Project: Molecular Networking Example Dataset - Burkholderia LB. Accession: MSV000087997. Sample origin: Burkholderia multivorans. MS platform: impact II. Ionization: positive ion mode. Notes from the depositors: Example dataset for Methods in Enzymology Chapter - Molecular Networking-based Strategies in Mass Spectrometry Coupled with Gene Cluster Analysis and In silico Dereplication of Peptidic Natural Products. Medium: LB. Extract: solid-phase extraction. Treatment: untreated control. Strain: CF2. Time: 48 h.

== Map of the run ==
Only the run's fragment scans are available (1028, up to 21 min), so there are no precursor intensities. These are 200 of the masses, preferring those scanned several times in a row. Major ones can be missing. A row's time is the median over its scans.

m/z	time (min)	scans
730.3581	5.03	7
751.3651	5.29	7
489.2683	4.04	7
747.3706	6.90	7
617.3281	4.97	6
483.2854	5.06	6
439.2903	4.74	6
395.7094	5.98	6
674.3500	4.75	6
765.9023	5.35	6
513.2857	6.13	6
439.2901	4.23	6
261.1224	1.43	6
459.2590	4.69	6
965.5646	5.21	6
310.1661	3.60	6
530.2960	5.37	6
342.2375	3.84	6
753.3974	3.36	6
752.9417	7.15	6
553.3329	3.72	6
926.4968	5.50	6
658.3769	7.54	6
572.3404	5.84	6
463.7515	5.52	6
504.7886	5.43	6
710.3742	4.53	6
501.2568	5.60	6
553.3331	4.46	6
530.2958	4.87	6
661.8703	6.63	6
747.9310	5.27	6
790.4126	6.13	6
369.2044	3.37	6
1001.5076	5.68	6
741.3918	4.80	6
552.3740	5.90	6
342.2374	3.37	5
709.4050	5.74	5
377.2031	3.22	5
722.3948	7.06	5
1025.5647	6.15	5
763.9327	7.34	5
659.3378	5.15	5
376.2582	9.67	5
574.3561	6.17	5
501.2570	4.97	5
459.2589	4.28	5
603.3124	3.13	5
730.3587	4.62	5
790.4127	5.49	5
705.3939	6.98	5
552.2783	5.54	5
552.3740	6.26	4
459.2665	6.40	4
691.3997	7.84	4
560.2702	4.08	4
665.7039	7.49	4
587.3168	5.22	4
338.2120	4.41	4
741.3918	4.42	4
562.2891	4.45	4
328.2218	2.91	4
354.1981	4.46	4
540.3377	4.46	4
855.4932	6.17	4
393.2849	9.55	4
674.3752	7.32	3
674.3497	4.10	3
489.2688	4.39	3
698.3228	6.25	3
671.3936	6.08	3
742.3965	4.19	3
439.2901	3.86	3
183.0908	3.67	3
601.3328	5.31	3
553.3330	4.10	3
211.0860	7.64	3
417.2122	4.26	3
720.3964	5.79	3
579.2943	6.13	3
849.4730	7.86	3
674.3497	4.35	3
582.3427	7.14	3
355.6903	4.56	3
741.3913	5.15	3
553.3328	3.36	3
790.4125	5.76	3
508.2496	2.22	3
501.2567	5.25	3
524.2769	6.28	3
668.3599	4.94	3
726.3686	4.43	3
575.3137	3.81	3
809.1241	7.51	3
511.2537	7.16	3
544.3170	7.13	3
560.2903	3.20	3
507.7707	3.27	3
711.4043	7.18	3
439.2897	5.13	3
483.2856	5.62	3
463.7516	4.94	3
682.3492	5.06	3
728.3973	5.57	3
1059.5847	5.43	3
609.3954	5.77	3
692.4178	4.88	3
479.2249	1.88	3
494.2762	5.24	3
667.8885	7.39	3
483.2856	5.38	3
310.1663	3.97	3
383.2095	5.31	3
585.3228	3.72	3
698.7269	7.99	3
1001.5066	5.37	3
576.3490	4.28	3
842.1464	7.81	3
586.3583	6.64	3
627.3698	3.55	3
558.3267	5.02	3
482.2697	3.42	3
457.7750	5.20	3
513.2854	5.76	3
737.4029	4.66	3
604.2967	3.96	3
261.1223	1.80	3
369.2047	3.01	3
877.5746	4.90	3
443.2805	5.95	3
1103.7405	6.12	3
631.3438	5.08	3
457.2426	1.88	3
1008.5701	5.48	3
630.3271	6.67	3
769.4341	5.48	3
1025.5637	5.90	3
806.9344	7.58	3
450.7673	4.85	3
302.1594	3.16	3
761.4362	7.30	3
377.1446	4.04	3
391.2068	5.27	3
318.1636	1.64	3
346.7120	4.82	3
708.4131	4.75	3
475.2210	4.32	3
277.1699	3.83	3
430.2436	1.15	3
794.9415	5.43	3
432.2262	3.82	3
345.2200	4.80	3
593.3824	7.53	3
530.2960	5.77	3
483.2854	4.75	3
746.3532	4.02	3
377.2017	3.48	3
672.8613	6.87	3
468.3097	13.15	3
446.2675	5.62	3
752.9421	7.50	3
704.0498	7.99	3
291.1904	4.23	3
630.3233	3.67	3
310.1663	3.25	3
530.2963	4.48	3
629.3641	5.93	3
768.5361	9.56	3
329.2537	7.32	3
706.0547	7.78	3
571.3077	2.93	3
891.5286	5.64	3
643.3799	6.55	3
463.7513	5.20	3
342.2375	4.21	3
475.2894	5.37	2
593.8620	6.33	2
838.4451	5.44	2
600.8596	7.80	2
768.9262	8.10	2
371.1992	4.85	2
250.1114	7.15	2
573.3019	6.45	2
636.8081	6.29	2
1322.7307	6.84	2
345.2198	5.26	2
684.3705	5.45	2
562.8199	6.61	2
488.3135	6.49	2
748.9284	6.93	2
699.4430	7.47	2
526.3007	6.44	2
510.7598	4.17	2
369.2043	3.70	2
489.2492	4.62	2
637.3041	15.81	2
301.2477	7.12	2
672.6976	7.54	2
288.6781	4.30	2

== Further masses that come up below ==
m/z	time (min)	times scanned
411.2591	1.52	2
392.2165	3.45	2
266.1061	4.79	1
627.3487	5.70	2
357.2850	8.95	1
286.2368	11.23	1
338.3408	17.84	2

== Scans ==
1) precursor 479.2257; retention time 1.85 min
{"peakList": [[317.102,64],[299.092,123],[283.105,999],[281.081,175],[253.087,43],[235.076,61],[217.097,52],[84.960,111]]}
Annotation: Tentatively Mabetailiamide, CC(C)C1NC(=O)C2CCCN2C(=O)C(Cc2ccc(O)cc2)NC(=O)C2CCCN2C1=O or a related isomer (C24H32N4O5, [M+Na]+). Another ion of the same compound would help confirm this. (p = 0.55)

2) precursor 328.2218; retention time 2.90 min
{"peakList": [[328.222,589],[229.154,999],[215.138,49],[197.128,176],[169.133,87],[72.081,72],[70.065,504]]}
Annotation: Assigned product ions: 229.154 C11H21N2O3+, 197.128 C10H17N2O2+, 169.133 C9H17N2O+, 70.065 C4H8N+. Tentatively Diprotin B, CC(C)CC(NC(=O)C1CCCN1C(=O)C(N)C(C)C)C(=O)O or a related isomer (C16H29N3O4, [M+H]+). (p = 0.52).
Candidates for C16H29N3O4 [M+H]+, with the chance of each:
- 0.30 Diprotin B, CC(C)CC(NC(=O)C1CCCN1C(=O)C(N)C(C)C)C(=O)O
- 0.11 CCC(C)C(NC(=O)C1CCCN1C(=O)C(N)C(C)C)C(=O)O
- 0.59 none of these

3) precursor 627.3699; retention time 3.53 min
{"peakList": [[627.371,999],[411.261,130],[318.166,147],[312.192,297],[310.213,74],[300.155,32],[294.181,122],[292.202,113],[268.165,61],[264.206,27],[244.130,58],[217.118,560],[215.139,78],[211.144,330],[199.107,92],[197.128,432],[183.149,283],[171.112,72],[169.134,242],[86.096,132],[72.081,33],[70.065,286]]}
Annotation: Assigned ions: 312.192 C15H26N3O4+, 211.144 C11H19N2O2+, 197.128 C10H17N2O2+, 70.065 C4H8N+. Tentatively CCC(C)C(NC(=O)C1CCCN1C(=O)C(N)C(C)C)C(=O)NC(C(=O)N1CCCC1C(=O)NC(C(=O)O)C(C)O)C(C)O or a related isomer (C29H50N6O9, [M+H]+). (p = 0.52).
Candidates for C29H50N6O9 [M+H]+, with the chance of each:
- 0.12 CCC(C)C(NC(=O)C1CCCN1C(=O)C(N)C(C)C)C(=O)NC(C(=O)N1CCCC1C(=O)NC(C(=O)O)C(C)O)C(C)O
- 0.03 CC(C)CC(NC(=O)C1CCCN1C(=O)C(N)C(C)C)C(=O)NC(C(=O)N1CCCC1C(=O)NC(C(=O)O)C(C)O)C(C)O (in silico)
- 0.85 none of these

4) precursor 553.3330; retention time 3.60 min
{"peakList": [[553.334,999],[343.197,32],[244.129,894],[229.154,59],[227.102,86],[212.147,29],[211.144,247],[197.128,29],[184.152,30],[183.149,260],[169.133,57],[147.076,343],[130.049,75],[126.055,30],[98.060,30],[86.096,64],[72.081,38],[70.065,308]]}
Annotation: Fragments: 244.129 C10H18N3O4+, 211.144 C11H19N2O2+, 147.076 C5H11N2O3+, 130.049 C5H8NO3+, 86.096 C5H12N+, 70.065 C4H8N+. Tentatively CC(C)CC(N)C(=O)N1CCCC1C(=O)NC(C(=O)N1CCCC1C(=O)NC(CCC(N)=O)C(=O)O)C(C)C or a related isomer (C26H44N6O7, [M+H]+). (p = 0.55)

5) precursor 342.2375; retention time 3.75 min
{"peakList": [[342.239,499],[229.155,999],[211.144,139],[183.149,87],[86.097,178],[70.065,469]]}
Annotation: Fragment formulas: 229.155 C11H21N2O3+, 211.144 C11H19N2O2+, 86.097 C5H12N+, 70.065 C4H8N+. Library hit: diprotin A; C17H31N3O4; [M+H]+; CCC(C)C(N)C(=O)N1CCCC1C(=O)NC(C(=O)O)C(C)CC. Isomers are not excluded.

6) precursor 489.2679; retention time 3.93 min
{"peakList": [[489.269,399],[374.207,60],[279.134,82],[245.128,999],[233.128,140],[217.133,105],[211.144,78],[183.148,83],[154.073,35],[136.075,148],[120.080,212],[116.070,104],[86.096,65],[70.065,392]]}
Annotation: Fragment formulas: 245.128 C14H17N2O2+, 70.065 C4H8N+. Tentatively CC(C)CC(N)C(=O)N1CCCC1C(=O)NC(Cc1ccc(O)cc1)C(=O)N1CCCC1C(=O)O or a related isomer (C25H36N4O6, [M+H]+). (p = 0.52).
Candidates for C25H36N4O6 [M+H]+, with the chance of each:
- 0.20 CC(C)CC(N)C(=O)N1CCCC1C(=O)NC(Cc1ccc(O)cc1)C(=O)N1CCCC1C(=O)O
- 0.03 CCC(C)C(N)C(=O)N1CCCC1C(=O)NC(Cc1ccc(O)cc1)C(=O)N1CCCC1C(=O)O (in silico)
- 0.77 none of these

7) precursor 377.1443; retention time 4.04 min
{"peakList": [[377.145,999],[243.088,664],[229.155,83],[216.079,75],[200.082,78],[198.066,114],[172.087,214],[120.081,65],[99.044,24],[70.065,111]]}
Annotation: Assigned ions: 200.082 C11H10N3O+, 198.066 C11H8N3O+, 172.087 C10H10N3+, 99.044 C5H7O2+. Tentative: Riboflavin (C17H20N4O6, [M+H]+), C(O)(Cn1c2nc(=O)[nH]c(=O)c-2nc2cc(C)c(C)cc21)C(O)C(O)CO, or a close isomer.

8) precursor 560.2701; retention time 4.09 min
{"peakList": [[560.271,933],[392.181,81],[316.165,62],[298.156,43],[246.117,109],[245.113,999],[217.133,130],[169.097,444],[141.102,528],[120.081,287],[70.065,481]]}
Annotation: Fragments: 245.113 C10H17N2O5+, 169.097 C8H13N2O2+, 141.102 C7H13N2O+, 70.065 C4H8N+. Likely CC(N)C(=O)N1CCCC1C(=O)NC(Cc1ccccc1)C(=O)N1CCCC1C(=O)NC(CCC(=O)O)C(=O)O or a close isomer (C27H37N5O8, [M+H]+). (p = 0.76)

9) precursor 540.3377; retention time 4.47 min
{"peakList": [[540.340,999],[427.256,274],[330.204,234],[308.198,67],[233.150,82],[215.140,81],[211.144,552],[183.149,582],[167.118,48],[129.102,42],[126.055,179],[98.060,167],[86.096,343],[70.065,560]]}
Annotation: Fragments: 233.150 C10H21N2O4+, 211.144 C11H19N2O2+, 126.055 C6H8NO2+, 98.060 C5H8NO+, 86.096 C5H12N+, 70.065 C4H8N+. Tentatively CCC(C)C(N)C(=O)N1CCCC1C(=O)N1CCCC1C(=O)NC(CC(C)C)C(=O)NC(C(=O)O)C(C)O or a related isomer (C26H45N5O7, [M+H]+). (p = 0.52). Likely class: Polypeptides.
Candidates for C26H45N5O7 [M+H]+, with the chance of each:
- 0.28 CCC(C)C(N)C(=O)N1CCCC1C(=O)N1CCCC1C(=O)NC(CC(C)C)C(=O)NC(C(=O)O)C(C)O
- 0.03 CCC(C)C(N)C(=O)N1CCCC1C(=O)N1CCCC1C(=O)NC(C(=O)NC(C(=O)O)C(C)O)C(C)CC (in silico)
- 0.03 CC(C)CC(N)C(=O)N1CCCC1C(=O)N1CCCC1C(=O)NC(CC(C)C)C(=O)NC(C(=O)O)C(C)O (in silico)
- 0.66 none of these

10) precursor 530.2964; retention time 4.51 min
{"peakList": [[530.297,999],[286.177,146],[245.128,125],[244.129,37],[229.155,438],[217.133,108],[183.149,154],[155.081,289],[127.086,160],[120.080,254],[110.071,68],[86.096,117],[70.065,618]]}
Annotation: Peaks explained: 229.155 C11H21N2O3+, 155.081 C7H11N2O2+, 120.080 C8H10N+, 70.065 C4H8N+. Tentatively CCC(C)C(NC(=O)C1CCCN1C(=O)CNC(=O)C1CCCN1C(=O)C(N)Cc1ccccc1)C(=O)O or a related isomer (C27H39N5O6, [M+H]+). (p = 0.53).
Candidates for C27H39N5O6 [M+H]+, with the chance of each:
- 0.40 CCC(C)C(NC(=O)C1CCCN1C(=O)CNC(=O)C1CCCN1C(=O)C(N)Cc1ccccc1)C(=O)O
- 0.04 CC(C)CC(NC(=O)C1CCCN1C(=O)CNC(=O)C1CCCN1C(=O)C(N)Cc1ccccc1)C(=O)O (in silico)
- 0.56 none of these

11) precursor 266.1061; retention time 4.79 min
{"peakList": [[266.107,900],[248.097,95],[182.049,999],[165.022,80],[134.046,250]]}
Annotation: Assigned ions: 248.097 C11H14N5S+, 182.049 C6H8N5S+, 165.022 C6H5N4S+, 134.046 C5H4N5+. Likely CSc1nc(NCC=C(C)CO)c2[nH]cnc2n1 (C11H15N5OS, [M+H]+). (p = 0.79).
Candidates for C11H15N5OS [M+H]+, with the chance of each:
- 0.79 CSc1nc(NCC=C(C)CO)c2[nH]cnc2n1
- 0.21 none of these

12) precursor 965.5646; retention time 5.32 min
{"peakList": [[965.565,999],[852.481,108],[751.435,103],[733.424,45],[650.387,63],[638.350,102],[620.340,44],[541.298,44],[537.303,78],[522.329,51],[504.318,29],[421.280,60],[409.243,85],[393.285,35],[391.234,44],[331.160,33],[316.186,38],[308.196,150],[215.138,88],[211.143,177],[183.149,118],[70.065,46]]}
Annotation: Fragment formulas: 215.138 C10H19N2O3+, 211.143 C11H19N2O2+, 70.065 C4H8N+. Tentatively CCC(C)C(N)C(=O)N1CCCC1C(=O)N1CCCC1C(=O)NC(CC(C)C)C(=O)NC(C(=O)NC(CCC(N)=O)C(=O)NC(C(=O)N1CCCC1C(=O)NC(C(=O)O)C(C)C)C(C)O)C(C)O or a related isomer (C45H76N10O13, [M+H]+). (p = 0.51)

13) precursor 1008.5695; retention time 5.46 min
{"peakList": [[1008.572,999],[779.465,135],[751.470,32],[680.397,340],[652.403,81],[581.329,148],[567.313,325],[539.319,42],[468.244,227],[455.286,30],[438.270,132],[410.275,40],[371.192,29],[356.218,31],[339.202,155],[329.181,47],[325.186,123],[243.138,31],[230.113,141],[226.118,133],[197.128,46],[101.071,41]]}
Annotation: Assigned product ions: 226.118 C10H16N3O3+, 197.128 C10H17N2O2+. Tentatively CCC(C)C(NC(=O)C(CCC(=O)O)NC(=O)C(CC(C)C)NC(=O)C(CCC(N)=O)NC(=O)C1CCCN1C(=O)C(N)C(C)C)C(=O)NC(C(=O)N1CCCC1C(=O)NC(CC(N)=O)C(=O)O)C(C)C or a related isomer (C46H77N11O14, [M+H]+). (p = 0.51).
Candidates for C46H77N11O14 [M+H]+, with the chance of each:
- 0.26 CCC(C)C(NC(=O)C(CCC(=O)O)NC(=O)C(CC(C)C)NC(=O)C(CCC(N)=O)NC(=O)C1CCCN1C(=O)C(N)C(C)C)C(=O)NC(C(=O)N1CCCC1C(=O)NC(CC(N)=O)C(=O)O)C(C)C
- 0.74 none of these

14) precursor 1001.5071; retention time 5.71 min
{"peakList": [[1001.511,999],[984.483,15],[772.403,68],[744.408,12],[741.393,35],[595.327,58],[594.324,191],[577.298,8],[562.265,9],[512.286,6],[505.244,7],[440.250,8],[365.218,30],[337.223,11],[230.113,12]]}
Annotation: Tentatively CCC(C)C(NC(=O)C1CCCN1C(=O)CNC(=O)C1CCCN1C(=O)C(Cc1ccccc1)NC(=O)C1CCCN1C(=O)C(N)Cc1ccc(O)cc1)C(=O)N1CCCC1C(=O)NC(CC(N)=O)C(=O)O or a related isomer (C50H68N10O12, [M+H]+). (p = 0.51).
Candidates for C50H68N10O12 [M+H]+, with the chance of each:
- 0.26 CCC(C)C(NC(=O)C1CCCN1C(=O)CNC(=O)C1CCCN1C(=O)C(Cc1ccccc1)NC(=O)C1CCCN1C(=O)C(N)Cc1ccc(O)cc1)C(=O)N1CCCC1C(=O)NC(CC(N)=O)C(=O)O
- 0.74 none of these

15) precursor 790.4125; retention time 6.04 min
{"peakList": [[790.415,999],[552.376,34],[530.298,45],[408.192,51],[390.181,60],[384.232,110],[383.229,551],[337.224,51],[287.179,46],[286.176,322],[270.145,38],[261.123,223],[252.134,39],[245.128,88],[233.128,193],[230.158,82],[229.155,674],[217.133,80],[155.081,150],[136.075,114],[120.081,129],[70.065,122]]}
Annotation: Fragments: 261.123 C14H17N2O3+, 229.155 C11H21N2O3+. Likely CCC(C)C(NC(=O)C1CCCN1C(=O)CNC(=O)C1CCCN1C(=O)C(Cc1ccccc1)NC(=O)C1CCCN1C(=O)C(N)Cc1ccc(O)cc1)C(=O)O or a close isomer (C41H55N7O9, [M+H]+). (p = 0.73)

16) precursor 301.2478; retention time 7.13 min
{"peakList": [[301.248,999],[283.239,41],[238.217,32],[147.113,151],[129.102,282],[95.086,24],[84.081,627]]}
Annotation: Losses: H2O (water) to 283.239. Level 2: Lys-C10:0 | C16H32N2O3 | [M+H]+ | C(CCCCN)(NC(=O)CCCCCCCCC)C(=O)O Ambiguous: C10:0 N-Acyl Lysine (CCCCCCCCCC(=O)NCCCCC(N)C(=O)O) fits too.

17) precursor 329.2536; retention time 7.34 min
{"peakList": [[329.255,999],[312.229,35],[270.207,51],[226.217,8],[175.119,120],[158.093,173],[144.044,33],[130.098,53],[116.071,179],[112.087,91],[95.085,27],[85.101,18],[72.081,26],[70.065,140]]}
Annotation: Assigned ions: 158.093 C6H12N3O2+, 116.071 C5H10NO2+. Level 3: C16H32N4O3 | [M+H]+ | C10:0 N-Acyl Arginine or isomer | CCCCCCCCCC(=O)NC(CCCN=C(N)N)C(=O)O

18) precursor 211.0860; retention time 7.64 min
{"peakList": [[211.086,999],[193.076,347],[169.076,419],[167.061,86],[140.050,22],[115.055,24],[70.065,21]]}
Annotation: Peaks explained: 193.076 C13H9N2+, 169.076 C11H9N2+, 167.061 C11H7N2+. Likely 1-acetyl beta carboline, CC(=O)c1nccc2c1[nH]c1ccccc12 (C13H10N2O, [M+H]+). (p = 0.74).
Candidates for C13H10N2O [M+H]+, with the chance of each:
- 0.74 1-acetyl beta carboline, CC(=O)c1nccc2c1[nH]c1ccccc12
- 0.05 1-(3H-benzo[e]benzimidazol-2-yl)ethanone, CC(=O)c1nc2c(ccc3ccccc32)[nH]1
- 0.21 none of these

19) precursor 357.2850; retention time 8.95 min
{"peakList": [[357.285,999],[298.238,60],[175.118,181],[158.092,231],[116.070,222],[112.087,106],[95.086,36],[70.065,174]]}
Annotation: Peaks explained: 175.118 C6H15N4O2+, 158.092 C6H12N3O2+, 116.070 C5H10NO2+, 70.065 C4H8N+. C18H36N4O3, [M+H]+: Arg-C12:0 or an isomer (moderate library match). CCCCCCCCCCCC(=O)NC(CCCN=C(N)N)C(=O)O Branching and double-bond position are not determined by this spectrum.

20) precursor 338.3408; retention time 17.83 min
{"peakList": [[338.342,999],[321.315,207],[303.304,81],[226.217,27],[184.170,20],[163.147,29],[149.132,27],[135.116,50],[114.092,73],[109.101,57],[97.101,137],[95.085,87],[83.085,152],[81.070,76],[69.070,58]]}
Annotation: Fragments: 321.315 C22H41O+, 303.304 C22H39+, 97.101 C7H13+, 95.085 C7H11+, 83.085 C6H11+, 81.070 C6H9+. [M+H]+ of C22H43NO. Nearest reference: FA 22:1 amide; the fit is partial.

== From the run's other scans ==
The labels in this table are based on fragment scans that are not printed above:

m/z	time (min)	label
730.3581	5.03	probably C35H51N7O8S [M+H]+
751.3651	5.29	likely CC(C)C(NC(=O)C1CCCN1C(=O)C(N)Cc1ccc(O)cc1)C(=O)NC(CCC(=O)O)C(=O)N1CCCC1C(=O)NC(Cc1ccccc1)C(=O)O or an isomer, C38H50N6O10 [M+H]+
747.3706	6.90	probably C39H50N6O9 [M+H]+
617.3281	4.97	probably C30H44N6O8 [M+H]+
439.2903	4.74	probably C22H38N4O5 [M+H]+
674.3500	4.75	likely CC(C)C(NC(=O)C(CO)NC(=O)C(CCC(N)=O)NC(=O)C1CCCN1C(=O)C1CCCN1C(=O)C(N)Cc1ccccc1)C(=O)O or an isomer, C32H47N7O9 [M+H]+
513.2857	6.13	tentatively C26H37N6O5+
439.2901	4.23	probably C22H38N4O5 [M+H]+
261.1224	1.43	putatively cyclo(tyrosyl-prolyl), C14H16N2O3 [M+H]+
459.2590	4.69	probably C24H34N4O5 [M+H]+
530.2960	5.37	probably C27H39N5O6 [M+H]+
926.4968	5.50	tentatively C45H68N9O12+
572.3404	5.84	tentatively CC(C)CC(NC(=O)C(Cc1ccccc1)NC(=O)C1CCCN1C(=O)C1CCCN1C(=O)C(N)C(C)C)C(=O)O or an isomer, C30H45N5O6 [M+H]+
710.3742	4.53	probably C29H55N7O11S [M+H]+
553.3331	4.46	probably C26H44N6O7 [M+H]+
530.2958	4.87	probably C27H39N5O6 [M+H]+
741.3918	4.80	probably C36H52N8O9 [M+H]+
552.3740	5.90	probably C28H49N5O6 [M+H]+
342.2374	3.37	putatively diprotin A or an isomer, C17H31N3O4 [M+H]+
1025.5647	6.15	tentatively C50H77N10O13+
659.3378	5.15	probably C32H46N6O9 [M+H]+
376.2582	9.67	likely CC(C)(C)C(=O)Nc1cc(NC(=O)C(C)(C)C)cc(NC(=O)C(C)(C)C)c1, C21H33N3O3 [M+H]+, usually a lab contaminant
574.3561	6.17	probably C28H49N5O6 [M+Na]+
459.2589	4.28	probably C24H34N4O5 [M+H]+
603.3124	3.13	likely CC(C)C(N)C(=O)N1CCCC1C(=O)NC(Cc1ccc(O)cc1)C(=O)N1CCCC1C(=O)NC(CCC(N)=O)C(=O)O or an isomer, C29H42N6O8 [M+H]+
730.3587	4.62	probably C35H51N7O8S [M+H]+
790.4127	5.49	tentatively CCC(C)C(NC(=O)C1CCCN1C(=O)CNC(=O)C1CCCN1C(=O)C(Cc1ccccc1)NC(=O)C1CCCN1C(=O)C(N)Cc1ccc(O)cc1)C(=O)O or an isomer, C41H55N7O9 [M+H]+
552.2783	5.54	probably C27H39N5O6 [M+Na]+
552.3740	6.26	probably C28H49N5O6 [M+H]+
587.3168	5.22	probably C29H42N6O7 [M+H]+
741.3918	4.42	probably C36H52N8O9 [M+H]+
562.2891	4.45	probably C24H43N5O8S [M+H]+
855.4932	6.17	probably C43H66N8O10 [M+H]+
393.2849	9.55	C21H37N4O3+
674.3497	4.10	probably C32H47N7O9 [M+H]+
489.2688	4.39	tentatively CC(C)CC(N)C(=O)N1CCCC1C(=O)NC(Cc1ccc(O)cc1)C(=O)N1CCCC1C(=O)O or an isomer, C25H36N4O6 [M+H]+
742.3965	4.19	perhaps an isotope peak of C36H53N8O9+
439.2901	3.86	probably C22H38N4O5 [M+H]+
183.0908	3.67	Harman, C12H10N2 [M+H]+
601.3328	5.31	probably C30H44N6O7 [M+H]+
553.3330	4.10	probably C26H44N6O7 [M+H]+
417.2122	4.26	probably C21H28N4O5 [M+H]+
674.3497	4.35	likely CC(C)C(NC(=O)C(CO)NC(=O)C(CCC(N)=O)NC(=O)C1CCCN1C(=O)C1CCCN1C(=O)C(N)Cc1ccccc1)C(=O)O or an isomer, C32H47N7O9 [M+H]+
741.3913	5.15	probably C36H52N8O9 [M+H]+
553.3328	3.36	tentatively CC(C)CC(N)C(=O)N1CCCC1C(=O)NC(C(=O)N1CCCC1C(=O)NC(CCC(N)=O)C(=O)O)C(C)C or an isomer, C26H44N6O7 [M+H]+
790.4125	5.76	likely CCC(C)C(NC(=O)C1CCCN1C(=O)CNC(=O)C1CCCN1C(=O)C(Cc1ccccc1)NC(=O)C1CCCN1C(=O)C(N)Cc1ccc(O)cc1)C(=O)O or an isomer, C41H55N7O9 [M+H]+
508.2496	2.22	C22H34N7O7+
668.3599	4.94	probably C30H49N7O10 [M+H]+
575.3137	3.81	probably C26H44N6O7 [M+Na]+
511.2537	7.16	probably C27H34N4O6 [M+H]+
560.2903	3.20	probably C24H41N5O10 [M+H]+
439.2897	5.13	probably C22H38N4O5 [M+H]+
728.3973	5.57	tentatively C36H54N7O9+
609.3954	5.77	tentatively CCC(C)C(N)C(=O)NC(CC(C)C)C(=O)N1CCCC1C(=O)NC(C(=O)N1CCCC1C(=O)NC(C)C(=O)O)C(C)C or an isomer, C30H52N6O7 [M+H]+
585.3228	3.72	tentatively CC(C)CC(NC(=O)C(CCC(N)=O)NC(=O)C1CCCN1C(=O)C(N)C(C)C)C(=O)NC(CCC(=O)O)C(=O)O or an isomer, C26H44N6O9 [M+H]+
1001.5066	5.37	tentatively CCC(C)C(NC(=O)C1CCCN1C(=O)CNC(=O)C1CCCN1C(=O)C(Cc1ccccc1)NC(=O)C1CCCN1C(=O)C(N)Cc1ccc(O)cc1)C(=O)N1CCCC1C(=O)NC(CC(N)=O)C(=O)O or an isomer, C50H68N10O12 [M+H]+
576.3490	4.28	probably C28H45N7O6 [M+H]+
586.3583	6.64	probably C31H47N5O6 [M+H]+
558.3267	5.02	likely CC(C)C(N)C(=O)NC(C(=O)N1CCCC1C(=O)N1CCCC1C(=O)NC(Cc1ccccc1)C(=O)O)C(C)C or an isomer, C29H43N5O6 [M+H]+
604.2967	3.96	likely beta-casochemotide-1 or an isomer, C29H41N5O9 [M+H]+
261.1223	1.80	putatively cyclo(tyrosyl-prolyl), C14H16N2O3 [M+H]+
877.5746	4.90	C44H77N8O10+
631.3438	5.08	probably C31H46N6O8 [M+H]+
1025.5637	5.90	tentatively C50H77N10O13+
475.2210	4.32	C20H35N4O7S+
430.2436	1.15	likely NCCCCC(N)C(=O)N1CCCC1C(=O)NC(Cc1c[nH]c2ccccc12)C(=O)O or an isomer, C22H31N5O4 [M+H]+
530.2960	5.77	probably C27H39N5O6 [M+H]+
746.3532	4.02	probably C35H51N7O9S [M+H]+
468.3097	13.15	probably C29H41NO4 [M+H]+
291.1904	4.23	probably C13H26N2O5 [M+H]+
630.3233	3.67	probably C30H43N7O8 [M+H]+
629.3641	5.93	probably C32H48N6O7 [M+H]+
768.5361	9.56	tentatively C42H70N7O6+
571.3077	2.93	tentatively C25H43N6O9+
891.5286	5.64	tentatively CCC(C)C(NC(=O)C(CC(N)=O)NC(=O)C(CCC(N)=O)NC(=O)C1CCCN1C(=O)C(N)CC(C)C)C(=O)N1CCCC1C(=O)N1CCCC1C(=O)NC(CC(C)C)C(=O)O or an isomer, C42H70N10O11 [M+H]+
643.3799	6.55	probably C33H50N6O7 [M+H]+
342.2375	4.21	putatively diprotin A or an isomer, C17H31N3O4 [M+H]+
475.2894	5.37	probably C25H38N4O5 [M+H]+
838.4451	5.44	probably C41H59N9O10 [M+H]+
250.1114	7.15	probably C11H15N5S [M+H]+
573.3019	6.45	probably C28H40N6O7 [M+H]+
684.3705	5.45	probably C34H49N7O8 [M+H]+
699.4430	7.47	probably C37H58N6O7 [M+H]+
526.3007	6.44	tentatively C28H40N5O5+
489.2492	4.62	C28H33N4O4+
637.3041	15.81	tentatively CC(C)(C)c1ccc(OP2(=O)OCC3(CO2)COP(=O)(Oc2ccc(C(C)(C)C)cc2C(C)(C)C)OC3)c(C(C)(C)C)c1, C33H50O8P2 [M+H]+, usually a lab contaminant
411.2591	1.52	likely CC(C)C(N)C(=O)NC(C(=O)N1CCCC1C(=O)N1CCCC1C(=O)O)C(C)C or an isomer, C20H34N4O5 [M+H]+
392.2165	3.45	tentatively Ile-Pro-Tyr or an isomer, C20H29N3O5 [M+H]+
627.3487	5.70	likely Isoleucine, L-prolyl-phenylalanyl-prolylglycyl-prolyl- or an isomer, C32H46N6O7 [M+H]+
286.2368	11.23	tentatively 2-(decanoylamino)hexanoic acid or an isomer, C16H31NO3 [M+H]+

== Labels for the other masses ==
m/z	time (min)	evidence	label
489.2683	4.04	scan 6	tentatively CC(C)CC(N)C(=O)N1CCCC1C(=O)NC(Cc1ccc(O)cc1)C(=O)N1CCCC1C(=O)O or an isomer, C25H36N4O6 [M+H]+
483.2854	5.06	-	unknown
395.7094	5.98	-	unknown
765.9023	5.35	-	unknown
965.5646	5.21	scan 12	tentatively CCC(C)C(N)C(=O)N1CCCC1C(=O)N1CCCC1C(=O)NC(CC(C)C)C(=O)NC(C(=O)NC(CCC(N)=O)C(=O)NC(C(=O)N1CCCC1C(=O)NC(C(=O)O)C(C)C)C(C)O)C(C)O or an isomer, C45H76N10O13 [M+H]+
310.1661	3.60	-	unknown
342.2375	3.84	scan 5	putatively diprotin A or an isomer, C17H31N3O4 [M+H]+
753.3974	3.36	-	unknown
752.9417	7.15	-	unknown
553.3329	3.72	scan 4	tentatively CC(C)CC(N)C(=O)N1CCCC1C(=O)NC(C(=O)N1CCCC1C(=O)NC(CCC(N)=O)C(=O)O)C(C)C or an isomer, C26H44N6O7 [M+H]+
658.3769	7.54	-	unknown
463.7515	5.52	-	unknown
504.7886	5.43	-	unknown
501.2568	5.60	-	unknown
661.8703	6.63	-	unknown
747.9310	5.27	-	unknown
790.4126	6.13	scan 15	likely CCC(C)C(NC(=O)C1CCCN1C(=O)CNC(=O)C1CCCN1C(=O)C(Cc1ccccc1)NC(=O)C1CCCN1C(=O)C(N)Cc1ccc(O)cc1)C(=O)O or an isomer, C41H55N7O9 [M+H]+
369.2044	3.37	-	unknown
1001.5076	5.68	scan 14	tentatively CCC(C)C(NC(=O)C1CCCN1C(=O)CNC(=O)C1CCCN1C(=O)C(Cc1ccccc1)NC(=O)C1CCCN1C(=O)C(N)Cc1ccc(O)cc1)C(=O)N1CCCC1C(=O)NC(CC(N)=O)C(=O)O or an isomer, C50H68N10O12 [M+H]+
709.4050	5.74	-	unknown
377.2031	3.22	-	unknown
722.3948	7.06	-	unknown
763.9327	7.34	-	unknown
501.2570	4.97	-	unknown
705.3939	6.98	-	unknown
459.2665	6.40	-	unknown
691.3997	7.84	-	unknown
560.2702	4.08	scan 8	likely CC(N)C(=O)N1CCCC1C(=O)NC(Cc1ccccc1)C(=O)N1CCCC1C(=O)NC(CCC(=O)O)C(=O)O or an isomer, C27H37N5O8 [M+H]+
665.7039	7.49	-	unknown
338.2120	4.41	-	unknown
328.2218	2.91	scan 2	tentatively Diprotin B or an isomer, C16H29N3O4 [M+H]+
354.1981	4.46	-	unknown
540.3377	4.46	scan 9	tentatively CCC(C)C(N)C(=O)N1CCCC1C(=O)N1CCCC1C(=O)NC(CC(C)C)C(=O)NC(C(=O)O)C(C)O or an isomer, C26H45N5O7 [M+H]+
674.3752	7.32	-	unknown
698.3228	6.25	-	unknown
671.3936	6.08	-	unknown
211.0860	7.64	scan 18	likely 1-acetyl beta carboline, C13H10N2O [M+H]+
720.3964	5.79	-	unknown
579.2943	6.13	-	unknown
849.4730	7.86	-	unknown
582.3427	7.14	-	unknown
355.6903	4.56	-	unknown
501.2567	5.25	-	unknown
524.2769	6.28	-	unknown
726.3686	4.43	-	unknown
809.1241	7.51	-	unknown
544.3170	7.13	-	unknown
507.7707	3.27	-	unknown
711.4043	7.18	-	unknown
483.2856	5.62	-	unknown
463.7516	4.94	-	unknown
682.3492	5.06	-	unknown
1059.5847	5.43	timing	probably [2M+H]+ of the molecule that gives 530.2960 (C27H39N5O6)
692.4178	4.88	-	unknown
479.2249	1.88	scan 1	tentatively Mabetailiamide or an isomer, C24H32N4O5 [M+Na]+
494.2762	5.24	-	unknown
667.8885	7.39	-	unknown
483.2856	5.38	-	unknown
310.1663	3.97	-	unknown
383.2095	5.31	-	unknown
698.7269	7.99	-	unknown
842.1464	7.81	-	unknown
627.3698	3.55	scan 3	tentatively CCC(C)C(NC(=O)C1CCCN1C(=O)C(N)C(C)C)C(=O)NC(C(=O)N1CCCC1C(=O)NC(C(=O)O)C(C)O)C(C)O or an isomer, C29H50N6O9 [M+H]+
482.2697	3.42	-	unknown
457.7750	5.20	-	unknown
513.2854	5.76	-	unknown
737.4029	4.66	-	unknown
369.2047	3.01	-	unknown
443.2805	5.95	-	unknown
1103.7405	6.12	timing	probably [2M+H]+ of the molecule that gives 574.3561 (C28H49N5O6)
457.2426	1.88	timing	probably [M+H]+ of the molecule that gives 479.2249 (tentatively Mabetailiamide or an isomer)
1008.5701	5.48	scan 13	tentatively CCC(C)C(NC(=O)C(CCC(=O)O)NC(=O)C(CC(C)C)NC(=O)C(CCC(N)=O)NC(=O)C1CCCN1C(=O)C(N)C(C)C)C(=O)NC(C(=O)N1CCCC1C(=O)NC(CC(N)=O)C(=O)O)C(C)C or an isomer, C46H77N11O14 [M+H]+
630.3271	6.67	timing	probably [M+2Na-H]+ of the molecule that gives 586.3583 (C31H47N5O6)
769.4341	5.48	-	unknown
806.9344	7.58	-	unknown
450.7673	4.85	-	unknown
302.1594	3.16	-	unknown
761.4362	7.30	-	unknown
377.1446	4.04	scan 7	tentatively Riboflavin or an isomer, C17H20N4O6 [M+H]+
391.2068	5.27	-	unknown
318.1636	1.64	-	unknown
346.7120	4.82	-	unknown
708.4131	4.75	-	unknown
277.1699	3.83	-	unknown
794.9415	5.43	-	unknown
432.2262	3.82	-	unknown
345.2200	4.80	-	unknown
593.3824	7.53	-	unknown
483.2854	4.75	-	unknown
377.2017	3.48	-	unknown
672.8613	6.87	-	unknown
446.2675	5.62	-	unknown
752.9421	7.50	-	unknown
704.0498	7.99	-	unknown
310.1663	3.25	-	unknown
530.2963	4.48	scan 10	tentatively CCC(C)C(NC(=O)C1CCCN1C(=O)CNC(=O)C1CCCN1C(=O)C(N)Cc1ccccc1)C(=O)O or an isomer, C27H39N5O6 [M+H]+
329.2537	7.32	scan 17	tentatively C10:0 N-Acyl Arginine or an isomer, C16H32N4O3 [M+H]+
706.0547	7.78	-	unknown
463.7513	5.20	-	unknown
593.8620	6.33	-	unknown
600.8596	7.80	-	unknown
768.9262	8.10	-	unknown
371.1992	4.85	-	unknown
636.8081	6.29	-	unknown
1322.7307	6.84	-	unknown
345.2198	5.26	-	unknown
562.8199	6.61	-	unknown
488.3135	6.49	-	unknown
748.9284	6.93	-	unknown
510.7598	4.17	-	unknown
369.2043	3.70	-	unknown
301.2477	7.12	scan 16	putatively Lys-C10:0 or an isomer, C16H32N2O3 [M+H]+
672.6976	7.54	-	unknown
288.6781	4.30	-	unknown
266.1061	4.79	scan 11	likely CSc1nc(NCC=C(C)CO)c2[nH]cnc2n1, C11H15N5OS [M+H]+
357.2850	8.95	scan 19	tentatively Arg-C12:0 or an isomer, C18H36N4O3 [M+H]+
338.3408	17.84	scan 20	tentatively FA 22:1 amide or an isomer, C22H43NO [M+H]+, usually a lab contaminant

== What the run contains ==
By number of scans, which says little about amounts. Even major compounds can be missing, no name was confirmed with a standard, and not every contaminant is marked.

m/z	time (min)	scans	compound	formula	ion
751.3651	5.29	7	likely CC(C)C(NC(=O)C1CCCN1C(=O)C(N)Cc1ccc(O)cc1)C(=O)NC(CCC(=O)O)C(=O)N1CCCC1C(=O)NC(Cc1ccccc1)C(=O)O or an isomer	C38H50N6O10	[M+H]+
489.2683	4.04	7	tentatively CC(C)CC(N)C(=O)N1CCCC1C(=O)NC(Cc1ccc(O)cc1)C(=O)N1CCCC1C(=O)O or an isomer	C25H36N4O6	[M+H]+
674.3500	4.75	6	likely CC(C)C(NC(=O)C(CO)NC(=O)C(CCC(N)=O)NC(=O)C1CCCN1C(=O)C1CCCN1C(=O)C(N)Cc1ccccc1)C(=O)O or an isomer	C32H47N7O9	[M+H]+
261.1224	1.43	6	putatively cyclo(tyrosyl-prolyl)	C14H16N2O3	[M+H]+
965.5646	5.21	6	tentatively CCC(C)C(N)C(=O)N1CCCC1C(=O)N1CCCC1C(=O)NC(CC(C)C)C(=O)NC(C(=O)NC(CCC(N)=O)C(=O)NC(C(=O)N1CCCC1C(=O)NC(C(=O)O)C(C)C)C(C)O)C(C)O or an isomer	C45H76N10O13	[M+H]+
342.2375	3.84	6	putatively diprotin A or an isomer	C17H31N3O4	[M+H]+
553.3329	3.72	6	tentatively CC(C)CC(N)C(=O)N1CCCC1C(=O)NC(C(=O)N1CCCC1C(=O)NC(CCC(N)=O)C(=O)O)C(C)C or an isomer	C26H44N6O7	[M+H]+
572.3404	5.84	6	tentatively CC(C)CC(NC(=O)C(Cc1ccccc1)NC(=O)C1CCCN1C(=O)C1CCCN1C(=O)C(N)C(C)C)C(=O)O or an isomer	C30H45N5O6	[M+H]+
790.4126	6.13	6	likely CCC(C)C(NC(=O)C1CCCN1C(=O)CNC(=O)C1CCCN1C(=O)C(Cc1ccccc1)NC(=O)C1CCCN1C(=O)C(N)Cc1ccc(O)cc1)C(=O)O or an isomer	C41H55N7O9	[M+H]+
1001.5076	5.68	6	tentatively CCC(C)C(NC(=O)C1CCCN1C(=O)CNC(=O)C1CCCN1C(=O)C(Cc1ccccc1)NC(=O)C1CCCN1C(=O)C(N)Cc1ccc(O)cc1)C(=O)N1CCCC1C(=O)NC(CC(N)=O)C(=O)O or an isomer	C50H68N10O12	[M+H]+
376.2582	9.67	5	likely CC(C)(C)C(=O)Nc1cc(NC(=O)C(C)(C)C)cc(NC(=O)C(C)(C)C)c1, usually a lab contaminant	C21H33N3O3	[M+H]+
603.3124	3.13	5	likely CC(C)C(N)C(=O)N1CCCC1C(=O)NC(Cc1ccc(O)cc1)C(=O)N1CCCC1C(=O)NC(CCC(N)=O)C(=O)O or an isomer	C29H42N6O8	[M+H]+
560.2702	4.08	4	likely CC(N)C(=O)N1CCCC1C(=O)NC(Cc1ccccc1)C(=O)N1CCCC1C(=O)NC(CCC(=O)O)C(=O)O or an isomer	C27H37N5O8	[M+H]+
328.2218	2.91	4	tentatively Diprotin B or an isomer	C16H29N3O4	[M+H]+
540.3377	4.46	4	tentatively CCC(C)C(N)C(=O)N1CCCC1C(=O)N1CCCC1C(=O)NC(CC(C)C)C(=O)NC(C(=O)O)C(C)O or an isomer	C26H45N5O7	[M+H]+
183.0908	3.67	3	Harman	C12H10N2	[M+H]+
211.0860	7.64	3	likely 1-acetyl beta carboline	C13H10N2O	[M+H]+
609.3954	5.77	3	tentatively CCC(C)C(N)C(=O)NC(CC(C)C)C(=O)N1CCCC1C(=O)NC(C(=O)N1CCCC1C(=O)NC(C)C(=O)O)C(C)C or an isomer	C30H52N6O7	[M+H]+
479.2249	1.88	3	tentatively Mabetailiamide or an isomer	C24H32N4O5	[M+Na]+
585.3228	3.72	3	tentatively CC(C)CC(NC(=O)C(CCC(N)=O)NC(=O)C1CCCN1C(=O)C(N)C(C)C)C(=O)NC(CCC(=O)O)C(=O)O or an isomer	C26H44N6O9	[M+H]+
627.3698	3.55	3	tentatively CCC(C)C(NC(=O)C1CCCN1C(=O)C(N)C(C)C)C(=O)NC(C(=O)N1CCCC1C(=O)NC(C(=O)O)C(C)O)C(C)O or an isomer	C29H50N6O9	[M+H]+
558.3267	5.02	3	likely CC(C)C(N)C(=O)NC(C(=O)N1CCCC1C(=O)N1CCCC1C(=O)NC(Cc1ccccc1)C(=O)O)C(C)C or an isomer	C29H43N5O6	[M+H]+
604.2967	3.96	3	likely beta-casochemotide-1 or an isomer	C29H41N5O9	[M+H]+
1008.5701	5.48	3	tentatively CCC(C)C(NC(=O)C(CCC(=O)O)NC(=O)C(CC(C)C)NC(=O)C(CCC(N)=O)NC(=O)C1CCCN1C(=O)C(N)C(C)C)C(=O)NC(C(=O)N1CCCC1C(=O)NC(CC(N)=O)C(=O)O)C(C)C or an isomer	C46H77N11O14	[M+H]+
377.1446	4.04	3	tentatively Riboflavin or an isomer	C17H20N4O6	[M+H]+
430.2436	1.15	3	likely NCCCCC(N)C(=O)N1CCCC1C(=O)NC(Cc1c[nH]c2ccccc12)C(=O)O or an isomer	C22H31N5O4	[M+H]+
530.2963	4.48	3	tentatively CCC(C)C(NC(=O)C1CCCN1C(=O)CNC(=O)C1CCCN1C(=O)C(N)Cc1ccccc1)C(=O)O or an isomer	C27H39N5O6	[M+H]+
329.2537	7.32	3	tentatively C10:0 N-Acyl Arginine or an isomer	C16H32N4O3	[M+H]+
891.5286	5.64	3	tentatively CCC(C)C(NC(=O)C(CC(N)=O)NC(=O)C(CCC(N)=O)NC(=O)C1CCCN1C(=O)C(N)CC(C)C)C(=O)N1CCCC1C(=O)N1CCCC1C(=O)NC(CC(C)C)C(=O)O or an isomer	C42H70N10O11	[M+H]+
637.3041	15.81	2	tentatively CC(C)(C)c1ccc(OP2(=O)OCC3(CO2)COP(=O)(Oc2ccc(C(C)(C)C)cc2C(C)(C)C)OC3)c(C(C)(C)C)c1, usually a lab contaminant	C33H50O8P2	[M+H]+
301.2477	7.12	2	putatively Lys-C10:0 or an isomer	C16H32N2O3	[M+H]+
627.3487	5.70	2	likely Isoleucine, L-prolyl-phenylalanyl-prolylglycyl-prolyl- or an isomer	C32H46N6O7	[M+H]+
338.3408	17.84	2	tentatively FA 22:1 amide or an isomer, usually a lab contaminant	C22H43NO	[M+H]+
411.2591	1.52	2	likely CC(C)C(N)C(=O)NC(C(=O)N1CCCC1C(=O)N1CCCC1C(=O)O)C(C)C or an isomer	C20H34N4O5	[M+H]+
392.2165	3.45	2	tentatively Ile-Pro-Tyr or an isomer	C20H29N3O5	[M+H]+
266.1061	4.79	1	likely CSc1nc(NCC=C(C)CO)c2[nH]cnc2n1	C11H15N5OS	[M+H]+
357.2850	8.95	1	tentatively Arg-C12:0 or an isomer	C18H36N4O3	[M+H]+
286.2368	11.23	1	tentatively 2-(decanoylamino)hexanoic acid or an isomer	C16H31NO3	[M+H]+